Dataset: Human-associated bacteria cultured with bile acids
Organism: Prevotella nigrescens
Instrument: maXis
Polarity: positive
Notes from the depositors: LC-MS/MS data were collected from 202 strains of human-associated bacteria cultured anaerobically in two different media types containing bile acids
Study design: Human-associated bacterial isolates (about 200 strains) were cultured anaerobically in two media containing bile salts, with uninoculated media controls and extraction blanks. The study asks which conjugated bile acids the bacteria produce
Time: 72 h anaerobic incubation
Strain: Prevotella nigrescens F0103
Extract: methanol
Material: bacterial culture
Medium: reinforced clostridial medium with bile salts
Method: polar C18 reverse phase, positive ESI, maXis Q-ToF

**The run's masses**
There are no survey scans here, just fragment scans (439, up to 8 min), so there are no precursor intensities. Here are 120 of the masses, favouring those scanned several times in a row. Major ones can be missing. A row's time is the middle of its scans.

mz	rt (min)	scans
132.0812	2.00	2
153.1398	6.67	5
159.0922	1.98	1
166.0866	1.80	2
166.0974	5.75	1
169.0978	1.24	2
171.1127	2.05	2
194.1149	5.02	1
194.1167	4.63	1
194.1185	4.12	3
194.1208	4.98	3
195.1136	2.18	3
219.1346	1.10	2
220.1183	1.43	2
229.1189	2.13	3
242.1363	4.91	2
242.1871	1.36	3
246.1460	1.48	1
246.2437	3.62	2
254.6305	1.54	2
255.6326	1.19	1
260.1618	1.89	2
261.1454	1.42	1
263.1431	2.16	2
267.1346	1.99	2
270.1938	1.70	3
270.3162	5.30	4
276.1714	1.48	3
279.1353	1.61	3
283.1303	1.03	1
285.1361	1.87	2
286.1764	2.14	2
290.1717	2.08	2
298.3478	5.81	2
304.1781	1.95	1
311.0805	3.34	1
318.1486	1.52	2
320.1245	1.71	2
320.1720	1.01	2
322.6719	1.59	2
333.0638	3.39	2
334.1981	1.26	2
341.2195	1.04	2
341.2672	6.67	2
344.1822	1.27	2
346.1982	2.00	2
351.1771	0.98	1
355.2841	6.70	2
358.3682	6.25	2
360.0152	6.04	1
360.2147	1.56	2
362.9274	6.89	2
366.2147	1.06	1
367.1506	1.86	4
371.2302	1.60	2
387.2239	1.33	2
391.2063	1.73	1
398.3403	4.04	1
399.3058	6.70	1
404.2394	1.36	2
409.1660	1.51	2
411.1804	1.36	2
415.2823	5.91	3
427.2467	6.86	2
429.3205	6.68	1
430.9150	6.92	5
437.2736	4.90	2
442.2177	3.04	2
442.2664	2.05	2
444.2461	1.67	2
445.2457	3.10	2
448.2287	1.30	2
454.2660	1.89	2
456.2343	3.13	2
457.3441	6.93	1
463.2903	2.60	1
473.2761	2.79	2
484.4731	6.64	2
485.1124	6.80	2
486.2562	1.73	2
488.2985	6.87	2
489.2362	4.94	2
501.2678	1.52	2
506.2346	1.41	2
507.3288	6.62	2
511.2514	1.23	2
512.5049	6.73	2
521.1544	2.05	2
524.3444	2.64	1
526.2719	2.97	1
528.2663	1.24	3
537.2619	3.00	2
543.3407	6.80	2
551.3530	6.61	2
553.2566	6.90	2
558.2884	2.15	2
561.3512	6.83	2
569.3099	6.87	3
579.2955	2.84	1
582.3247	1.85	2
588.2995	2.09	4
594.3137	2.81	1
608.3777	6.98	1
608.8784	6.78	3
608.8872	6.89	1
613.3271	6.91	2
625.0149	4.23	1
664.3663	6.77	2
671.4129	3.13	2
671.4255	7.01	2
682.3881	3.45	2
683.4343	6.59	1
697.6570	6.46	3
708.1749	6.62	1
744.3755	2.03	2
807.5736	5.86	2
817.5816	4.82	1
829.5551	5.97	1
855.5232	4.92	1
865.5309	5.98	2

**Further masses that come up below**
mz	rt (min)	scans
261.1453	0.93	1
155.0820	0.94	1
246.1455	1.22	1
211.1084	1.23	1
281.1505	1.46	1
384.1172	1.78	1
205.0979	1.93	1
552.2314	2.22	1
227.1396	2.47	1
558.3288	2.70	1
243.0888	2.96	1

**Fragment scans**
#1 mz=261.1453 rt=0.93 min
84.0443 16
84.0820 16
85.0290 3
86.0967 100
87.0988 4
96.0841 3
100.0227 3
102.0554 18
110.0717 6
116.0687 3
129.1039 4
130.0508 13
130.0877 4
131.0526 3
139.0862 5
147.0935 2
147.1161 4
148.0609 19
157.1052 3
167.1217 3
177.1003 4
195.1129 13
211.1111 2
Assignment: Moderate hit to Leu-Glu, CC(C)CC(N)C(=O)NC(CCC(=O)O)C(=O)O; C11H20N2O5 as [M+H]+. The formula is firmer than the structure. Belongs to Organic acids and derivatives > Carboxylic acids and derivatives.
Fragment ions:
  m/z 148.0609 C5H10NO4+ (C6H11NO lost)
  m/z 130.0508 C5H8NO3+ (C6H13NO2 lost)
  m/z 102.0554 C4H8NO2+ (C7H13NO3 lost)
  m/z 86.0967 C5H12N+ (C6H9NO5 lost)
  m/z 85.0290 C4H5O2+ (C7H16N2O3 lost)
  m/z 84.0820 C5H10N+ (C6H11NO5 lost)
  m/z 84.0443 C4H6NO+ (C7H15NO4 lost)

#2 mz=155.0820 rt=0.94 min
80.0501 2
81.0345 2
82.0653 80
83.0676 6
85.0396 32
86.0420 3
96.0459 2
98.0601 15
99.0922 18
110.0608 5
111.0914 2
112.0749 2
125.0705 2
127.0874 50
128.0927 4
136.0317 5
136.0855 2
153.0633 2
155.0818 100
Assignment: [M+H]+ of C7H10N2O2; probably Cyclo-prolylglycine, O=C1NCC(=O)N2CCCC12 or a near isomer. Confidence 0.80. Likely class: Carboxylic acids and derivatives.
Fragment ions:
  m/z 155.0818 C7H11N2O2+ (precursor)
  m/z 127.0874 C6H11N2O+ (CO lost)
  m/z 110.0608 C6H8NO+ (CH3NO lost)
  m/z 99.0922 C5H11N2+ (C2O2 lost)
  m/z 98.0601 C5H8NO+ (C2H3NO lost)
  m/z 85.0396 C3H5N2O+ (C4H6O lost)
  m/z 82.0653 C5H8N+ (C2H3NO2 lost)

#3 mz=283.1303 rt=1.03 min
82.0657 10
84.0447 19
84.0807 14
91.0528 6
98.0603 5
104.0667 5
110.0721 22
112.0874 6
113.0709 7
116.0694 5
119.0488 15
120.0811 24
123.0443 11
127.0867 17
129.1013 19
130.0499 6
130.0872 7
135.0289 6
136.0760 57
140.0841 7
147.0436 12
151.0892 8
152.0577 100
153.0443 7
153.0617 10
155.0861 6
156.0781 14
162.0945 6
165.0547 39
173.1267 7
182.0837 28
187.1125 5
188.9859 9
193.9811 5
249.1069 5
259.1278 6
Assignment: Tentatively Thr-Tyr, CC(O)C(N)C(=O)NC(Cc1ccc(O)cc1)C(=O)O or a related isomer (C13H18N2O5, [M+H]+). Confidence 0.51. Likely class: Carboxylic acids and derivatives.
Fragment ions:
  m/z 182.0837 C12H10N2+•
  m/z 165.0547 C9H9O3+ (C4H10N2O2 lost)
  m/z 155.0861 C12H11+
  m/z 152.0577 C7H8N2O2+•
  m/z 147.0436 C9H7O2+ (C4H12N2O3 lost)
  m/z 136.0760 C8H10NO+ (C5H9NO4 lost)
  m/z 135.0289 C4H7O5+ (C9H12N2 lost)
  m/z 130.0872 C6H12NO2+ (C7H7NO3 lost)
  m/z 130.0499 C5H8NO3+ (C8H11NO2 lost)
  m/z 127.0867 C6H11N2O+ (C7H8O4 lost)
  m/z 123.0443 C7H7O2+ (C6H12N2O3 lost)
  m/z 120.0811 C8H10N+ (C5H9NO5 lost)
  m/z 119.0488 C8H7O+ (C5H12N2O4 lost)
  m/z 113.0709 C5H9N2O+ (C8H10O4 lost)
  m/z 98.0603 C5H8NO+ (C8H11NO4 lost)
  m/z 84.0807 C5H10N+ (C8H9NO5 lost)
  m/z 84.0447 C4H6NO+ (C9H13NO4 lost)
  m/z 82.0657 C5H8N+
Ranked candidates for C13H18N2O5 [M+H]+:
  Thr-Tyr, CC(O)C(N)C(=O)NC(Cc1ccc(O)cc1)C(=O)O, p=0.40
  something else, p=0.60

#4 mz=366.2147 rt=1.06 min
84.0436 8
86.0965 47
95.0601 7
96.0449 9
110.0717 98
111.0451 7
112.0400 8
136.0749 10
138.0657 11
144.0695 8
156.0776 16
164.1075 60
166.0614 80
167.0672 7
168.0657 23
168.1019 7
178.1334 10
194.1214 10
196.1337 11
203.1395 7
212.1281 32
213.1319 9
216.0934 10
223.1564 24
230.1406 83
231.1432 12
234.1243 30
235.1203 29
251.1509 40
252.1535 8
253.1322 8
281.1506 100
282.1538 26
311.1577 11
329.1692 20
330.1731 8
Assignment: Tentatively CCC(C)C(N)C(=O)NC(Cc1cnc[nH]1)C(=O)N1CCCC1C(=O)O or a related isomer (C17H27N5O4, [M+H]+). Confidence 0.52.
Fragment ions:
  m/z 281.1506 C14H21N2O4+ (C3H7N3 lost)
  m/z 251.1509 C12H19N4O2+ (C5H9NO2 lost)
  m/z 235.1203 C11H15N4O2+ (C6H13NO2 lost)
  m/z 234.1243 C12H16N3O2+ (C5H12N2O2 lost)
  m/z 223.1564 C11H19N4O+ (C6H9NO3 lost)
  m/z 212.1281 C11H18NO3+ (C6H10N4O lost)
  m/z 203.1395 C9H19N2O3+ (C8H9N3O lost)
  m/z 196.1337 C11H18NO2+ (C6H10N4O2 lost)
  m/z 178.1334 C10H16N3+ (C7H12N2O4 lost)
  m/z 168.1019 C9H14NO2+ (C8H14N4O2 lost)
  m/z 166.0614 C7H8N3O2+
  m/z 164.1075 C10H14NO+
  m/z 156.0776 C6H10N3O2+
  m/z 138.0657 C6H8N3O+
  m/z 112.0400 C5H6NO2+
  m/z 111.0451 C6H7O2+
  m/z 110.0717 C5H8N3+
  m/z 96.0449 C5H6NO+
  m/z 95.0601 C5H7N2+
  m/z 86.0965 C5H12N+

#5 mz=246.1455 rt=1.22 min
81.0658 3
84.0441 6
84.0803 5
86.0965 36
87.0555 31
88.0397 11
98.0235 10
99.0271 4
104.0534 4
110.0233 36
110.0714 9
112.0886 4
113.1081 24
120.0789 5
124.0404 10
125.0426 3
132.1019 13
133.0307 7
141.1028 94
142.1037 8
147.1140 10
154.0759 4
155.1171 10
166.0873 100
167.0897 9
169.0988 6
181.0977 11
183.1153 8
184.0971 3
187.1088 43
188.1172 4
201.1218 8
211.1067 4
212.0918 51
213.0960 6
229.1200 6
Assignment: Tentatively Asn-Leu, CC(C)CC(NC(=O)C(N)CC(N)=O)C(=O)O or a related isomer (C10H19N3O4, [M+H]+). Confidence 0.52. Likely class: Carboxylic acids and derivatives.
Fragment ions:
  m/z 229.1200 C10H17N2O4+ (NH3 lost)
  m/z 187.1088 C8H15N2O3+ (C2H5NO lost)
  m/z 181.0977 C9H13N2O2+
  m/z 166.0873 C9H12NO2+
  m/z 147.1140 C6H15N2O2+ (C4H5NO2 lost)
  m/z 141.1028 C7H13N2O+ (C3H7NO3 lost)
  m/z 132.1019 C6H14NO2+ (C4H6N2O2 lost)
  m/z 124.0404 C6H6NO2+
  m/z 113.1081 C6H13N2+ (C4H7NO4 lost)
  m/z 110.0714 C5H8N3+ (C5H12O4 lost)
  m/z 110.0233 C5H4NO2+
  m/z 98.0235 C4H4NO2+ (C6H16N2O2 lost)
  m/z 88.0397 C3H6NO2+ (C7H14N2O2 lost)
  m/z 87.0555 C3H7N2O+ (C7H13NO3 lost)
  m/z 86.0965 C5H12N+ (C5H8N2O4 lost)
  m/z 84.0803 C5H10N+ (C5H10N2O4 lost)
  m/z 84.0441 C4H6NO+ (C6H14N2O3 lost)
Ranked candidates for C10H19N3O4 [M+H]+:
  Asn-Leu, CC(C)CC(NC(=O)C(N)CC(N)=O)C(=O)O, p=0.40
  Asparaginyl-Isoleucine, CCC(C)C(NC(=O)C(N)CC(N)=O)C(=O)O, p=0.05
  something else, p=0.55

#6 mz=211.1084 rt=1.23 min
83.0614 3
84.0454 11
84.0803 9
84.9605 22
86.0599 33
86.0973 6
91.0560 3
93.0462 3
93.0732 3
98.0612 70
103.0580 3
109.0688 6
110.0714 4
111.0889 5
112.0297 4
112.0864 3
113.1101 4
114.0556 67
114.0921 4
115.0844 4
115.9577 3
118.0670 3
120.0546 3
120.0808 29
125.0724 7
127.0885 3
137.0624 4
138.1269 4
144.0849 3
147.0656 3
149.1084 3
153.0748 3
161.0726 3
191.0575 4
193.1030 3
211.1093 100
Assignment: Tentatively Cyclic-Pro-hyp, O=C1C2CC(O)CN2C(=O)C2CCCN12 or a related isomer (C10H14N2O3, [M+H]+). Confidence 0.61. Likely class: Carboxylic acids and derivatives.
Fragment ions:
  m/z 211.1093 C10H15N2O3+ (precursor)
  m/z 149.1084 C9H13N2+ (CH2O3 lost)
  m/z 120.0808 C8H10N+ (C2H5NO3 lost)
  m/z 114.0921 C6H12NO+ (C4H3NO2 lost)
  m/z 114.0556 C5H8NO2+ (C5H7NO lost)
  m/z 98.0612 C5H8NO+ (C5H7NO2 lost)
  m/z 86.0973 C5H12N+ (C5H3NO3 lost)
  m/z 86.0599 C4H8NO+ (C6H7NO2 lost)
  m/z 84.0803 C5H10N+ (C5H5NO3 lost)
  m/z 84.0454 C4H6NO+ (C6H9NO2 lost)
  m/z 83.0614 C4H7N2+ (C6H8O3 lost)

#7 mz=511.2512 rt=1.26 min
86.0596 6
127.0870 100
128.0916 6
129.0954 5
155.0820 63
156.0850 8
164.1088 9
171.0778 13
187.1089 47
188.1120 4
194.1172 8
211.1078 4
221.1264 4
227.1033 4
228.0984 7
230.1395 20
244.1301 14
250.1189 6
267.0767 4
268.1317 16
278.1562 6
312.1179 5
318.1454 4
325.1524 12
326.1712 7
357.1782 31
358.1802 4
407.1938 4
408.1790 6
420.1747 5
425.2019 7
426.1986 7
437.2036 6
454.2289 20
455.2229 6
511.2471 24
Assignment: Tentatively CC(NC(=O)C1CCCN1C(=O)CNC(=O)C1CC(O)CN1C(=O)C1CCCN1C(=O)CN)C(=O)O or a related isomer (C22H34N6O8, [M+H]+). Confidence 0.69. Likely class: Polypeptides.
Fragment ions:
  m/z 511.2471 C22H35N6O8+ (precursor)
  m/z 454.2289 C20H32N5O7+ (C2H3NO lost)
  m/z 437.2036 C20H29N4O7+ (C2H6N2O lost)
  m/z 426.1986 C18H28N5O7+ (C4H7NO lost)
  m/z 425.2019 C19H29N4O7+ (C3H6N2O lost)
  m/z 408.1790 C19H26N3O7+ (C3H9N3O lost)
  m/z 407.1938 C19H27N4O6+ (C3H8N2O2 lost)
  m/z 357.1782 C15H25N4O6+ (C7H10N2O2 lost)
  m/z 326.1712 C15H24N3O5+ (C7H11N3O3 lost)
  m/z 325.1524 C14H21N4O5+ (C8H14N2O3 lost)
  m/z 278.1562 C19H20NO+
  m/z 250.1189 C12H16N3O3+
  m/z 244.1301 C10H18N3O4+
  m/z 228.0984 C9H14N3O4+
  m/z 211.1078 C10H15N2O3+
  m/z 194.1172 C11H16NO2+
  m/z 187.1089 C8H15N2O3+
  m/z 171.0778 C7H11N2O3+
  m/z 155.0820 C7H11N2O2+
  m/z 127.0870 C6H11N2O+
  m/z 86.0596 C4H8NO+

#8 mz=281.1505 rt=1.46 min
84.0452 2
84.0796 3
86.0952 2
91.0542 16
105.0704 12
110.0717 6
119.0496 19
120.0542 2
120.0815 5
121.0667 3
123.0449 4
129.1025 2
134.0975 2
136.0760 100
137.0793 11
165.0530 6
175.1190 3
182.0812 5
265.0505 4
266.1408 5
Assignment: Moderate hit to Tyrosyl-Valine, CC(C)C(NC(=O)C(N)Cc1ccc(O)cc1)C(=O)O; C14H20N2O4 as [M+H]+. The formula is firmer than the structure. Belongs to Organic acids and derivatives > Carboxylic acids and derivatives.
Fragment ions:
  m/z 136.0760 C8H10NO+ (C6H11NO3 lost)
  m/z 129.1025 C6H13N2O+ (C8H8O3 lost)
  m/z 120.0815 C8H10N+ (C6H11NO4 lost)
  m/z 119.0496 C8H7O+ (C6H14N2O3 lost)
  m/z 91.0542 C7H7+ (C7H14N2O4 lost)
  m/z 84.0452 C4H6NO+ (C10H15NO3 lost)

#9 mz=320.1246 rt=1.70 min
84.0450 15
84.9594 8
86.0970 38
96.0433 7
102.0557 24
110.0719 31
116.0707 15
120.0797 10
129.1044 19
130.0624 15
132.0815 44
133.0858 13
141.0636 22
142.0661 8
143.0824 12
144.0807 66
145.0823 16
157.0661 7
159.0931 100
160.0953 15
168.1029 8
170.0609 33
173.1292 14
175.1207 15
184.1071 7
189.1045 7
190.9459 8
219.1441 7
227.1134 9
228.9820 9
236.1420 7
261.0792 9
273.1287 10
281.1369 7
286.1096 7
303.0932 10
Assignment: [M+H]+ of C15H17N3O5; probably Tryptophyl-Aspartate, NC(Cc1c[nH]c2ccccc12)C(=O)NC(CC(=O)O)C(=O)O or a near isomer. Confidence 0.72. Likely class: Carboxylic acids and derivatives.
Fragment ions:
  m/z 170.0609 C11H8NO+ (C4H10N2O4 lost)
  m/z 168.1029 C9H14NO2+ (C6H4N2O3 lost)
  m/z 159.0931 C10H11N2+ (C5H7NO5 lost)
  m/z 157.0661 C11H9O+ (C4H9N3O4 lost)
  m/z 144.0807 C10H10N+ (C5H8N2O5 lost)
  m/z 143.0824 C6H11N2O2+ (C9H7NO3 lost)
  m/z 132.0815 C9H10N+ (C6H8N2O5 lost)
  m/z 116.0707 C5H10NO2+
  m/z 110.0719 C5H8N3+
  m/z 102.0557 C4H8NO2+
  m/z 86.0970 C5H12N+
  m/z 84.0450 C4H6NO+

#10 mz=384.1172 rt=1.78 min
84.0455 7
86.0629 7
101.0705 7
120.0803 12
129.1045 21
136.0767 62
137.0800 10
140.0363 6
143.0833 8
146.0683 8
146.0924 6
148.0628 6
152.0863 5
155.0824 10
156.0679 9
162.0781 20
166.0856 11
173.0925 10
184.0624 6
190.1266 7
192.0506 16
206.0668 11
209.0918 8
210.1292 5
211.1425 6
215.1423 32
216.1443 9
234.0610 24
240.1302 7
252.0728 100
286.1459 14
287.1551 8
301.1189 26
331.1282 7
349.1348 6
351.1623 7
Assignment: Tentatively S-N6-succinyladenosine, O=C(O)CC(Nc1ncnc2c1ncn2C1OC(CO)C(O)C1O)C(=O)O or a related isomer (C14H17N5O8, [M+H]+). Confidence 0.57.
Fragment ions:
  m/z 234.0610 C8H12NO7+ (C6H6N4O lost)
  m/z 209.0918 C10H13N2O3+ (C4H5N3O5 lost)
  m/z 192.0506 C6H10NO6+ (C8H8N4O2 lost)
  m/z 184.0624 C9H6N5+
  m/z 173.0925 C7H13N2O3+
  m/z 166.0856 C7H10N4O+•
  m/z 162.0781 C7H8N5+
  m/z 155.0824 C7H11N2O2+
  m/z 148.0628 C6H6N5+
  m/z 146.0924 C5H12N3O2+
  m/z 136.0767 C8H10NO+
  m/z 120.0803 C8H10N+
  m/z 101.0705 C4H9N2O+
  m/z 84.0455 C4H6NO+
Ranked candidates for C14H17N5O8 [M+H]+:
  S-N6-succinyladenosine, O=C(O)CC(Nc1ncnc2c1ncn2C1OC(CO)C(O)C1O)C(=O)O, p=0.47
  something else, p=0.53

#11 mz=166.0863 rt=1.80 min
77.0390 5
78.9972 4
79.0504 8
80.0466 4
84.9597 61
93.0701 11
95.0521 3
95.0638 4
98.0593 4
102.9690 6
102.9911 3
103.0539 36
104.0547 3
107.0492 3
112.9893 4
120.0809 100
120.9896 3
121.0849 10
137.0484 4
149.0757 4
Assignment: Likely Phenylalanine, NC(Cc1ccccc1)C(=O)O (C9H11NO2, [M+H]+). Confidence 0.87.
Fragment ions:
  m/z 120.0809 C8H10N+ phenylalanine immonium
  m/z 103.0539 C8H7+ (CH5NO2 lost)
  m/z 93.0701 C7H9+ from *Cc1ccccc1
  m/z 77.0390 C6H5+ phenyl
Ranked candidates for C9H11NO2 [M+H]+:
  Phenylalanine, NC(Cc1ccccc1)C(=O)O, p=0.87
  something else, p=0.13

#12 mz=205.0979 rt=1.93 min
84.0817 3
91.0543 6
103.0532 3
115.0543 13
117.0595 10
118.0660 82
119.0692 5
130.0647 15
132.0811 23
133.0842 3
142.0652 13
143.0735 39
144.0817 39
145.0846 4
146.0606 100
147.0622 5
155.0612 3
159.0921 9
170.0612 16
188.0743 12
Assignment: Tryptophan, C11H12N2O2, [M+H]+, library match (level 2). SMILES NC(Cc1c[nH]c2ccccc12)C(=O)O. Compound class: Organoheterocyclic compounds > Indoles and derivatives.
Fragment ions:
  m/z 170.0612 C11H8NO+ (H2O + NH3 lost)
  m/z 159.0921 C10H11N2+ tryptophan immonium
  m/z 146.0606 C9H8NO+ (C2H5NO lost)
  m/z 144.0817 C10H10N+ (CH3NO2 lost)
  m/z 143.0735 C10H9N+•
  m/z 142.0652 C10H8N+ (CH5NO2 lost)
  m/z 132.0811 C9H10N+ from *Cc1c[nH]c2ccccc12
  m/z 130.0647 C9H8N+ indolylmethyl (quinolinium)
  m/z 118.0660 C8H8N+ from *c1c[nH]c2ccccc12
  m/z 115.0543 C9H7+ (C2H6N2O2 lost)
  m/z 91.0543 C7H7+ (C4H6N2O2 lost)

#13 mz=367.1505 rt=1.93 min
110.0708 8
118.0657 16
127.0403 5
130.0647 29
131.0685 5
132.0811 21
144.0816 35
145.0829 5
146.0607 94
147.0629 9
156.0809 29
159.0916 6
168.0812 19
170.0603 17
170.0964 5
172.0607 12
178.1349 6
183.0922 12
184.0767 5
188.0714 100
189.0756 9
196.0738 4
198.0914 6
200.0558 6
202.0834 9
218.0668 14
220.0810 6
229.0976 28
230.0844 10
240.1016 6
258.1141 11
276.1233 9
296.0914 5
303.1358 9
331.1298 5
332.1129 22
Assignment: Putatively 1-beta-D-Glucopyranosyl-L-tryptophan (C17H22N2O7, [M+H]+): NC(Cc1cn(C2OC(CO)C(O)C(O)C2O)c2ccccc12)C(=O)O. Class: Nucleosides, nucleotides, and analogues / Nucleoside and nucleotide analogues.
Fragment ions:
  m/z 332.1129 C17H18NO6+ (H2O + NH3 lost)
  m/z 303.1358 C16H19N2O4+ (CH2O2 + H2O lost)
  m/z 276.1233 C15H18NO4+ (C2H5NO3 lost)
  m/z 258.1141 C15H16NO3+ (C2H7NO4 lost)
  m/z 240.1016 C15H14NO2+
  m/z 230.0844 C16H10N2+•
  m/z 229.0976 C13H13N2O2+ (C4H10O5 lost)
  m/z 220.0810 C8H14NO6+ (C9H9NO lost)
  m/z 218.0668 C8H12NO6+ (C9H11NO lost)
  m/z 198.0914 C13H12NO+ (C4H11NO6 lost)
  m/z 188.0714 C11H10NO2+ (C6H13NO5 lost)
  m/z 184.0767 C12H10NO+ (C5H13NO6 lost)
  m/z 183.0922 C12H11N2+ (C5H12O7 lost)
  m/z 172.0607 C7H10NO4+ (C10H13NO3 lost)
  m/z 170.0964 C12H12N+ (C5H11NO7 lost)
  m/z 170.0603 C11H8NO+ (C6H15NO6 lost)
  m/z 168.0812 C12H10N+ (C5H13NO7 lost)
  m/z 159.0916 C10H11N2+ tryptophan immonium
  m/z 156.0809 C11H10N+
  m/z 146.0607 C9H8NO+
  m/z 144.0816 C10H10N+
  m/z 132.0811 C9H10N+
  m/z 130.0647 C9H8N+ indolylmethyl (quinolinium)
  m/z 118.0657 C8H8N+

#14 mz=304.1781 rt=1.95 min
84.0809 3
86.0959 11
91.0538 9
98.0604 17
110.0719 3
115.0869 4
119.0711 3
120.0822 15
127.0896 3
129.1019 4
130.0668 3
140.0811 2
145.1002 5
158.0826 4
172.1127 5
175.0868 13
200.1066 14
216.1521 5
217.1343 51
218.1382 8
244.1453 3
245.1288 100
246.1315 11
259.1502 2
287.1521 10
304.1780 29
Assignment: [M+H]+ of C15H21N5O2; probably N=C(N)NCCCC1NC(=O)C(Cc2ccccc2)NC1=O or a near isomer. Confidence 0.74. Likely class: Carboxylic acids and derivatives.
Fragment ions:
  m/z 304.1780 C15H22N5O2+ (precursor)
  m/z 287.1521 C15H19N4O2+ (NH3 lost)
  m/z 245.1288 C14H17N2O2+ (CH5N3 lost)
  m/z 217.1343 C13H17N2O+ (C2H5N3O lost)
  m/z 200.1066 C13H14NO+ (C2H8N4O lost)
  m/z 175.0868 C10H11N2O+ (C5H11N3O lost)
  m/z 172.1127 C12H14N+ (C3H8N4O2 lost)
  m/z 129.1019 C6H13N2O+ (C9H9N3O lost)
  m/z 98.0604 C5H8NO+
  m/z 91.0538 C7H7+
  m/z 86.0959 C5H12N+

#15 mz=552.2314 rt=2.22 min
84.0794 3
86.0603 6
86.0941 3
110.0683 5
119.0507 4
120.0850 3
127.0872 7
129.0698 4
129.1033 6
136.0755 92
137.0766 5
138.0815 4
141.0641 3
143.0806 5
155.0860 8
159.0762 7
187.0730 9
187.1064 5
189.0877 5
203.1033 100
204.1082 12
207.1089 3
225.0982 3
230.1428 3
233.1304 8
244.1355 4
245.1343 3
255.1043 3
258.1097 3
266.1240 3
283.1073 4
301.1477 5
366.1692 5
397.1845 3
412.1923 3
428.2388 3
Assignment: Tentatively CC(NC(=O)C(N)CC(=O)O)C(=O)NC(Cc1ccc(O)cc1)C(=O)N1CCCC1C(=O)NC(CO)C(=O)O or a related isomer (C24H33N5O10, [M+H]+). Confidence 0.51. Likely class: Polypeptides.
Fragment ions:
  m/z 233.1304 C13H17N2O2+
  m/z 203.1033 C8H15N2O4+
  m/z 189.0877 C7H13N2O4+
  m/z 159.0762 C6H11N2O3+
  m/z 155.0860 C12H11+
  m/z 136.0755 C8H10NO+
  m/z 129.1033 C6H13N2O+
  m/z 127.0872 C6H11N2O+
  m/z 86.0603 C4H8NO+

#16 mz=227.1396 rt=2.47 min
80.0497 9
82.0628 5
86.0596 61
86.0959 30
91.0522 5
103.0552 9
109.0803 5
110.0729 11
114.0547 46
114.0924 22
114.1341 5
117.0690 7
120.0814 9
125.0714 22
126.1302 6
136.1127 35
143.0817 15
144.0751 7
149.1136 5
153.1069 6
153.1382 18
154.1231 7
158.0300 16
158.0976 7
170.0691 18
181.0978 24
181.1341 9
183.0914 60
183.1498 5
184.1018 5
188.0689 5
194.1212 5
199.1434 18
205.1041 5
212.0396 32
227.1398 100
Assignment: [M+H]+ of C11H18N2O3; probably cyclo(L-Leu-L-4-Hyp), CC(C)CC1NC(=O)C2CC(O)CN2C1=O or a near isomer. Confidence 0.79. Likely class: Carboxylic acids and derivatives.
Fragment ions:
  m/z 227.1398 C11H19N2O3+ (precursor)
  m/z 183.1498 C10H19N2O+ (CO2 lost)
  m/z 181.1341 C10H17N2O+ (CH2O2 lost)
  m/z 181.0978 C9H13N2O2+ (C2H6O lost)
  m/z 170.0691 C7H10N2O3+•
  m/z 154.1231 C9H16NO+ (C2H3NO2 lost)
  m/z 153.1382 C9H17N2+ (C2H2O3 lost)
  m/z 143.0817 C6H11N2O2+ (C5H8O lost)
  m/z 136.1127 C9H14N+ (C2H5NO3 lost)
  m/z 125.0714 C6H9N2O+ (C5H10O2 lost)
  m/z 120.0814 C8H10N+ (C3H9NO3 lost)
  m/z 114.0924 C6H12NO+ (C5H7NO2 lost)
  m/z 114.0547 C5H8NO2+ (C6H11NO lost)
  m/z 103.0552 C8H7+
  m/z 86.0959 C5H12N+ (C6H7NO3 lost)
  m/z 86.0596 C4H8NO+ (C7H11NO2 lost)
  m/z 80.0497 C5H6N+ (C6H13NO3 lost)
Ranked candidates for C11H18N2O3 [M+H]+:
  cyclo(L-Leu-L-4-Hyp), CC(C)CC1NC(=O)C2CC(O)CN2C1=O, p=0.25
  CC(C)CC1NC(=O)C2C(O)CCN2C1=O, p=0.13
  CCC(C)C1NC(=O)C2CC(O)CN2C1=O, p=0.05
  something else, p=0.57

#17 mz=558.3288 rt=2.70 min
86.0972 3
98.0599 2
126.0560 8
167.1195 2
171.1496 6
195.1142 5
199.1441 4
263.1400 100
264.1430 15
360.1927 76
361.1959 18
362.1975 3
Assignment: [M+H]+ of C29H43N5O6; probably CC(C)C(N)C(=O)NC(C(=O)N1CCCC1C(=O)N1CCCC1C(=O)NC(Cc1ccccc1)C(=O)O)C(C)C or a near isomer. Confidence 0.78. Likely class: Polypeptides.
Fragment ions:
  m/z 360.1927 C19H26N3O4+ (C10H18N2O2 lost)
  m/z 263.1400 C14H19N2O3+
  m/z 199.1441 C10H19N2O2+
  m/z 195.1142 C10H15N2O2+
  m/z 171.1496 C9H19N2O+
  m/z 126.0560 C6H8NO2+

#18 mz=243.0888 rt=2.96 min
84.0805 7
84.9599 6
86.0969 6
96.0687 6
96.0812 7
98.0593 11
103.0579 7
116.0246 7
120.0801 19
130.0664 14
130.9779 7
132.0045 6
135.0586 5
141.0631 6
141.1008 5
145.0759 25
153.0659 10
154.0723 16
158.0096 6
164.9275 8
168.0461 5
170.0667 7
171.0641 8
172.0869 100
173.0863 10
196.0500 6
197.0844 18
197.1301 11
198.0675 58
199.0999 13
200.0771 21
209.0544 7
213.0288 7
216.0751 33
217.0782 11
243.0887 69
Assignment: Tentatively lumichrome, Cc1cc2nc3[nH]c(=O)[nH]c(=O)c3nc2cc1C (C12H10N4O2, [M+H]+). Confidence 0.58. Likely class: Pteridines and derivatives.
Fragment ions:
  m/z 243.0887 C12H11N4O2+ (precursor)
  m/z 198.0675 C11H8N3O+ (CH3NO lost)
  m/z 196.0500 C11H6N3O+ (CH5NO lost)
  m/z 172.0869 C10H10N3+ (C2HNO2 lost)
  m/z 145.0759 C9H9N2+ (C3H2N2O2 lost)
  m/z 130.0664 C9H8N+ (C3H3N3O2 lost)
Ranked candidates for C12H10N4O2 [M+H]+:
  lumichrome, Cc1cc2nc3[nH]c(=O)[nH]c(=O)c3nc2cc1C, p=0.58
  7,9-dimethyl-1H-benzo[g]pteridine-2,4-dione, Cc1cc(C)c2nc3[nH]c(=O)[nH]c(=O)c3nc2c1, p=0.03
  something else, p=0.39

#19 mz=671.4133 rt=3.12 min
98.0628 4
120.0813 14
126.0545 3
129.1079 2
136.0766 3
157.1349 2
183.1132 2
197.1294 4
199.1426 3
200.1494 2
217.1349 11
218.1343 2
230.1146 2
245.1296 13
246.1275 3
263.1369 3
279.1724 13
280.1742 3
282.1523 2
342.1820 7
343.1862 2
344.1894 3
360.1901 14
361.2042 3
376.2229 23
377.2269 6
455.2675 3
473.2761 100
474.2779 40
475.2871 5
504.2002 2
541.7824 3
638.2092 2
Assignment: Tentatively CC(C)CC(NC(=O)C(Cc1ccccc1)NC(=O)C1CCCN1C(=O)C1CCCN1C(=O)C(NC(=O)C(N)C(C)C)C(C)C)C(=O)O or a related isomer (C35H54N6O7, [M+H]+). Confidence 0.57. Likely class: Polypeptides.
Fragment ions:
  m/z 473.2761 C25H37N4O5+ (C10H18N2O2 lost)
  m/z 342.1820 C19H24N3O3+
  m/z 279.1724 C15H23N2O3+
  m/z 245.1296 C14H17N2O2+
  m/z 217.1349 C13H17N2O+
  m/z 120.0813 C8H10N+

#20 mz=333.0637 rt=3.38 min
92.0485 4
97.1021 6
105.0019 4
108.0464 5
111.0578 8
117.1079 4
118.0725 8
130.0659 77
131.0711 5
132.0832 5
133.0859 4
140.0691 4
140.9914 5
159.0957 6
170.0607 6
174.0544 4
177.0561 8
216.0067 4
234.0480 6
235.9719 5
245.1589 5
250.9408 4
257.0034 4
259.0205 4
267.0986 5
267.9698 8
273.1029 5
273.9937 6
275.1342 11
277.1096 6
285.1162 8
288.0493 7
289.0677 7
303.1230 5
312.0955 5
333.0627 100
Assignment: [M+Na]+ of C12H14N4O4S; probably Sulfadimethoxine, COc1cc(NS(=O)(=O)c2ccc(N)cc2)nc(OC)n1 or a near isomer. Confidence 0.77. Likely class: Benzene and substituted derivatives. Another ion of the same compound would help confirm this.
Fragment ions:
  m/z 333.0627 C12H14N4NaO4S+ (precursor)
  m/z 234.0480 C8H9N3NaO4+ (C4H5NS lost)
  m/z 177.0561 C10H9O3+ (C2H5N4NaOS lost)
  m/z 140.9914 C2H2N2NaO4+ (C10H12N2S lost)
  m/z 130.0659 C9H8N+

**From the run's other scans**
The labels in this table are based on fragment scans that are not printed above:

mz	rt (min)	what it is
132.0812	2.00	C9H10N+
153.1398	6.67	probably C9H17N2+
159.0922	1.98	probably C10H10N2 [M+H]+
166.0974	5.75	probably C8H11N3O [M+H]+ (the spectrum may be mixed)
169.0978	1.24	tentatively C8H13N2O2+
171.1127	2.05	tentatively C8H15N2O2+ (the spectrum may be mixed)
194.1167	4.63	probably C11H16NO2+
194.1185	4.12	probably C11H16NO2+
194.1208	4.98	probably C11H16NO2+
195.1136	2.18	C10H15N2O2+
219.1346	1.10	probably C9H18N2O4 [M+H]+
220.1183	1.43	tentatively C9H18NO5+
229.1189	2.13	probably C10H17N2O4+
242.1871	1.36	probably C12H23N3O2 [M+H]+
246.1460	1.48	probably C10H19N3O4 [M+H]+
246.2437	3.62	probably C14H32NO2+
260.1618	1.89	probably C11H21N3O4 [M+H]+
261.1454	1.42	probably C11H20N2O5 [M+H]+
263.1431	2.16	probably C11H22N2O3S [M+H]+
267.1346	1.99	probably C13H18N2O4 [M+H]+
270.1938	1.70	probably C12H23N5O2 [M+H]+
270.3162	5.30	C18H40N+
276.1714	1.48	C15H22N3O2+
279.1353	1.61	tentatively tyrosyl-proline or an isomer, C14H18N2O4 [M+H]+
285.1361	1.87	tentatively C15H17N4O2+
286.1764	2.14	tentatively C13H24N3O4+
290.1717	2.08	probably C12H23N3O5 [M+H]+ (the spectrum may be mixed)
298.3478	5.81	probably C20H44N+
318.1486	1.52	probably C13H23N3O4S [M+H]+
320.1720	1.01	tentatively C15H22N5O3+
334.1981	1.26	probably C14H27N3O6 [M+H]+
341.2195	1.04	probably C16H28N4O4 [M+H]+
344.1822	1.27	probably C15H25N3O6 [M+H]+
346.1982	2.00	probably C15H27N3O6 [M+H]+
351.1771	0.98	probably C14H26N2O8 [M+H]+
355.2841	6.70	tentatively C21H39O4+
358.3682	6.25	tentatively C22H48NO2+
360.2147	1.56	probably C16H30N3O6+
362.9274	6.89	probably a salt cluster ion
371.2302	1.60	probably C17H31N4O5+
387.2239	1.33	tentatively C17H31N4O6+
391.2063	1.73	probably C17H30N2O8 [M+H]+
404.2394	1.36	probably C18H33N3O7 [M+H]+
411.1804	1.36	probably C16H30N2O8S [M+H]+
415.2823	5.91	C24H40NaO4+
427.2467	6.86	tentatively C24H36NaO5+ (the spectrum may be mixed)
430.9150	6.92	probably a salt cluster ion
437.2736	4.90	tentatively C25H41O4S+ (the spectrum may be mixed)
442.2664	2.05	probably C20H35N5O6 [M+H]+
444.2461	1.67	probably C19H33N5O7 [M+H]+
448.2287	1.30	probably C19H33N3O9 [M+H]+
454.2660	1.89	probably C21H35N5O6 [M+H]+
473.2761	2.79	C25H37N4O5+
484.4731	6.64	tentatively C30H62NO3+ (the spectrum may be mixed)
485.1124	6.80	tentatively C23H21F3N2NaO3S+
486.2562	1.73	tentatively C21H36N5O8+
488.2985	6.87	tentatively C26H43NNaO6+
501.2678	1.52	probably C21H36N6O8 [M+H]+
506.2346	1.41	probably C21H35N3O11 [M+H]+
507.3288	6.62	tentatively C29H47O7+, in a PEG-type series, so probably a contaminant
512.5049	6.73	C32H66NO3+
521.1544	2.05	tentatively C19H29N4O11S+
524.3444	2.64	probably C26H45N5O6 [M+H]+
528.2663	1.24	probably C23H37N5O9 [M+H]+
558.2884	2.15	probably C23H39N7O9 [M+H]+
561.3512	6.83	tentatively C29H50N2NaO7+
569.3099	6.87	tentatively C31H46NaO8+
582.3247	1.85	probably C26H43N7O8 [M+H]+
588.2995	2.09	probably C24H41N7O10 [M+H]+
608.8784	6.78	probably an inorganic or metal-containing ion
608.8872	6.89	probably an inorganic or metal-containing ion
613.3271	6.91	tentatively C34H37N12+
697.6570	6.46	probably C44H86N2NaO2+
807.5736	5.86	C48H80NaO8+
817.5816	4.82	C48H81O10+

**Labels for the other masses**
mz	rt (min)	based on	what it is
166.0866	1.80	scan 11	likely Phenylalanine, C9H11NO2 [M+H]+
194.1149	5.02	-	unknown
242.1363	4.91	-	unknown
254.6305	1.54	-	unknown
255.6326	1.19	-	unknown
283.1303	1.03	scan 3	tentatively Thr-Tyr or an isomer, C13H18N2O5 [M+H]+
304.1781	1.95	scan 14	likely N=C(N)NCCCC1NC(=O)C(Cc2ccccc2)NC1=O or an isomer, C15H21N5O2 [M+H]+
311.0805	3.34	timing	probably [M+H]+ of the molecule that gives 333.0638 (likely Sulfadimethoxine or an isomer), often an added standard
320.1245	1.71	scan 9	likely Tryptophyl-Aspartate or an isomer, C15H17N3O5 [M+H]+
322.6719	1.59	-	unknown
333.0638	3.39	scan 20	likely Sulfadimethoxine or an isomer, C12H14N4O4S [M+Na]+, often an added standard
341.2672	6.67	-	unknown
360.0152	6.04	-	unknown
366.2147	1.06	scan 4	tentatively CCC(C)C(N)C(=O)NC(Cc1cnc[nH]1)C(=O)N1CCCC1C(=O)O or an isomer, C17H27N5O4 [M+H]+
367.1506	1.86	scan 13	putatively 1-beta-D-Glucopyranosyl-L-tryptophan, C17H22N2O7 [M+H]+
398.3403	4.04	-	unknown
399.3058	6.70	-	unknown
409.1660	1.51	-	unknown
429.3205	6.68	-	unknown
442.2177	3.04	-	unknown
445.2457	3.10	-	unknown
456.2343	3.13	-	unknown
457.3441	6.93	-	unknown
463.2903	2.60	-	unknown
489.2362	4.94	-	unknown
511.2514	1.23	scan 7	tentatively CC(NC(=O)C1CCCN1C(=O)CNC(=O)C1CC(O)CN1C(=O)C1CCCN1C(=O)CN)C(=O)O or an isomer, C22H34N6O8 [M+H]+
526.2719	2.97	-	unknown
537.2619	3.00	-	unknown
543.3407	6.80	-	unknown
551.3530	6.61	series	likely an ethoxylated polymer, one of a series with steps of C2H4O
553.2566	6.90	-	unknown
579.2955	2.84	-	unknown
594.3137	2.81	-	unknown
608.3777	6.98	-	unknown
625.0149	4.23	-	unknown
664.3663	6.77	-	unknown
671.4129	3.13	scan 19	tentatively CC(C)CC(NC(=O)C(Cc1ccccc1)NC(=O)C1CCCN1C(=O)C1CCCN1C(=O)C(NC(=O)C(N)C(C)C)C(C)C)C(=O)O or an isomer, C35H54N6O7 [M+H]+
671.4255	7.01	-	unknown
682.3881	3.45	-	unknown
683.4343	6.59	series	likely an ethoxylated polymer, one of a series with steps of C2H4O
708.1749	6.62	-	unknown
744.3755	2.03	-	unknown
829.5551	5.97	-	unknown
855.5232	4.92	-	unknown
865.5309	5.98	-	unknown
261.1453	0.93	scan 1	tentatively Leu-Glu or an isomer, C11H20N2O5 [M+H]+
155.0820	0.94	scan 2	likely Cyclo-prolylglycine or an isomer, C7H10N2O2 [M+H]+
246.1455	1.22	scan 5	tentatively Asn-Leu or an isomer, C10H19N3O4 [M+H]+
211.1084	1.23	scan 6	tentatively Cyclic-Pro-hyp or an isomer, C10H14N2O3 [M+H]+
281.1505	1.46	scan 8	tentatively Tyrosyl-Valine or an isomer, C14H20N2O4 [M+H]+
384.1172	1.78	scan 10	tentatively S-N6-succinyladenosine or an isomer, C14H17N5O8 [M+H]+
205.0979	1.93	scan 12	putatively Tryptophan, C11H12N2O2 [M+H]+
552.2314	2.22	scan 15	tentatively CC(NC(=O)C(N)CC(=O)O)C(=O)NC(Cc1ccc(O)cc1)C(=O)N1CCCC1C(=O)NC(CO)C(=O)O or an isomer, C24H33N5O10 [M+H]+
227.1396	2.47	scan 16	likely cyclo(L-Leu-L-4-Hyp) or an isomer, C11H18N2O3 [M+H]+
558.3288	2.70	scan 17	likely CC(C)C(N)C(=O)NC(C(=O)N1CCCC1C(=O)N1CCCC1C(=O)NC(Cc1ccccc1)C(=O)O)C(C)C or an isomer, C29H43N5O6 [M+H]+
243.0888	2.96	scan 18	tentatively lumichrome, C12H10N4O2 [M+H]+

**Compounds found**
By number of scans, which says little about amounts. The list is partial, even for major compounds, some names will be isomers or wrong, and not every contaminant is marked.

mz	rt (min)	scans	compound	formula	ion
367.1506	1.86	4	putatively 1-beta-D-Glucopyranosyl-L-tryptophan	C17H22N2O7	[M+H]+
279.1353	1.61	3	tentatively tyrosyl-proline or an isomer	C14H18N2O4	[M+H]+
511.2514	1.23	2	tentatively CC(NC(=O)C1CCCN1C(=O)CNC(=O)C1CC(O)CN1C(=O)C1CCCN1C(=O)CN)C(=O)O or an isomer	C22H34N6O8	[M+H]+
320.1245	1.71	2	likely Tryptophyl-Aspartate or an isomer	C15H17N3O5	[M+H]+
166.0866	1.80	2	likely Phenylalanine	C9H11NO2	[M+H]+
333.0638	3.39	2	likely Sulfadimethoxine or an isomer, often an added standard	C12H14N4O4S	[M+Na]+
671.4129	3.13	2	tentatively CC(C)CC(NC(=O)C(Cc1ccccc1)NC(=O)C1CCCN1C(=O)C1CCCN1C(=O)C(NC(=O)C(N)C(C)C)C(C)C)C(=O)O or an isomer	C35H54N6O7	[M+H]+
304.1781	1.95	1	likely N=C(N)NCCCC1NC(=O)C(Cc2ccccc2)NC1=O or an isomer	C15H21N5O2	[M+H]+
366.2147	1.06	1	tentatively CCC(C)C(N)C(=O)NC(Cc1cnc[nH]1)C(=O)N1CCCC1C(=O)O or an isomer	C17H27N5O4	[M+H]+
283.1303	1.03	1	tentatively Thr-Tyr or an isomer	C13H18N2O5	[M+H]+
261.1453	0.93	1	tentatively Leu-Glu or an isomer	C11H20N2O5	[M+H]+
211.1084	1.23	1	tentatively Cyclic-Pro-hyp or an isomer	C10H14N2O3	[M+H]+
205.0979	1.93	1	putatively Tryptophan	C11H12N2O2	[M+H]+
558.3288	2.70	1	likely CC(C)C(N)C(=O)NC(C(=O)N1CCCC1C(=O)N1CCCC1C(=O)NC(Cc1ccccc1)C(=O)O)C(C)C or an isomer	C29H43N5O6	[M+H]+
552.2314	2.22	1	tentatively CC(NC(=O)C(N)CC(=O)O)C(=O)NC(Cc1ccc(O)cc1)C(=O)N1CCCC1C(=O)NC(CO)C(=O)O or an isomer	C24H33N5O10	[M+H]+
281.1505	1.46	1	tentatively Tyrosyl-Valine or an isomer	C14H20N2O4	[M+H]+
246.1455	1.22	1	tentatively Asn-Leu or an isomer	C10H19N3O4	[M+H]+
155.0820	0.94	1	likely Cyclo-prolylglycine or an isomer	C7H10N2O2	[M+H]+
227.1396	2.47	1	likely cyclo(L-Leu-L-4-Hyp) or an isomer	C11H18N2O3	[M+H]+
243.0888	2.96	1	tentatively lumichrome	C12H10N4O2	[M+H]+
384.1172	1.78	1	tentatively S-N6-succinyladenosine or an isomer	C14H17N5O8	[M+H]+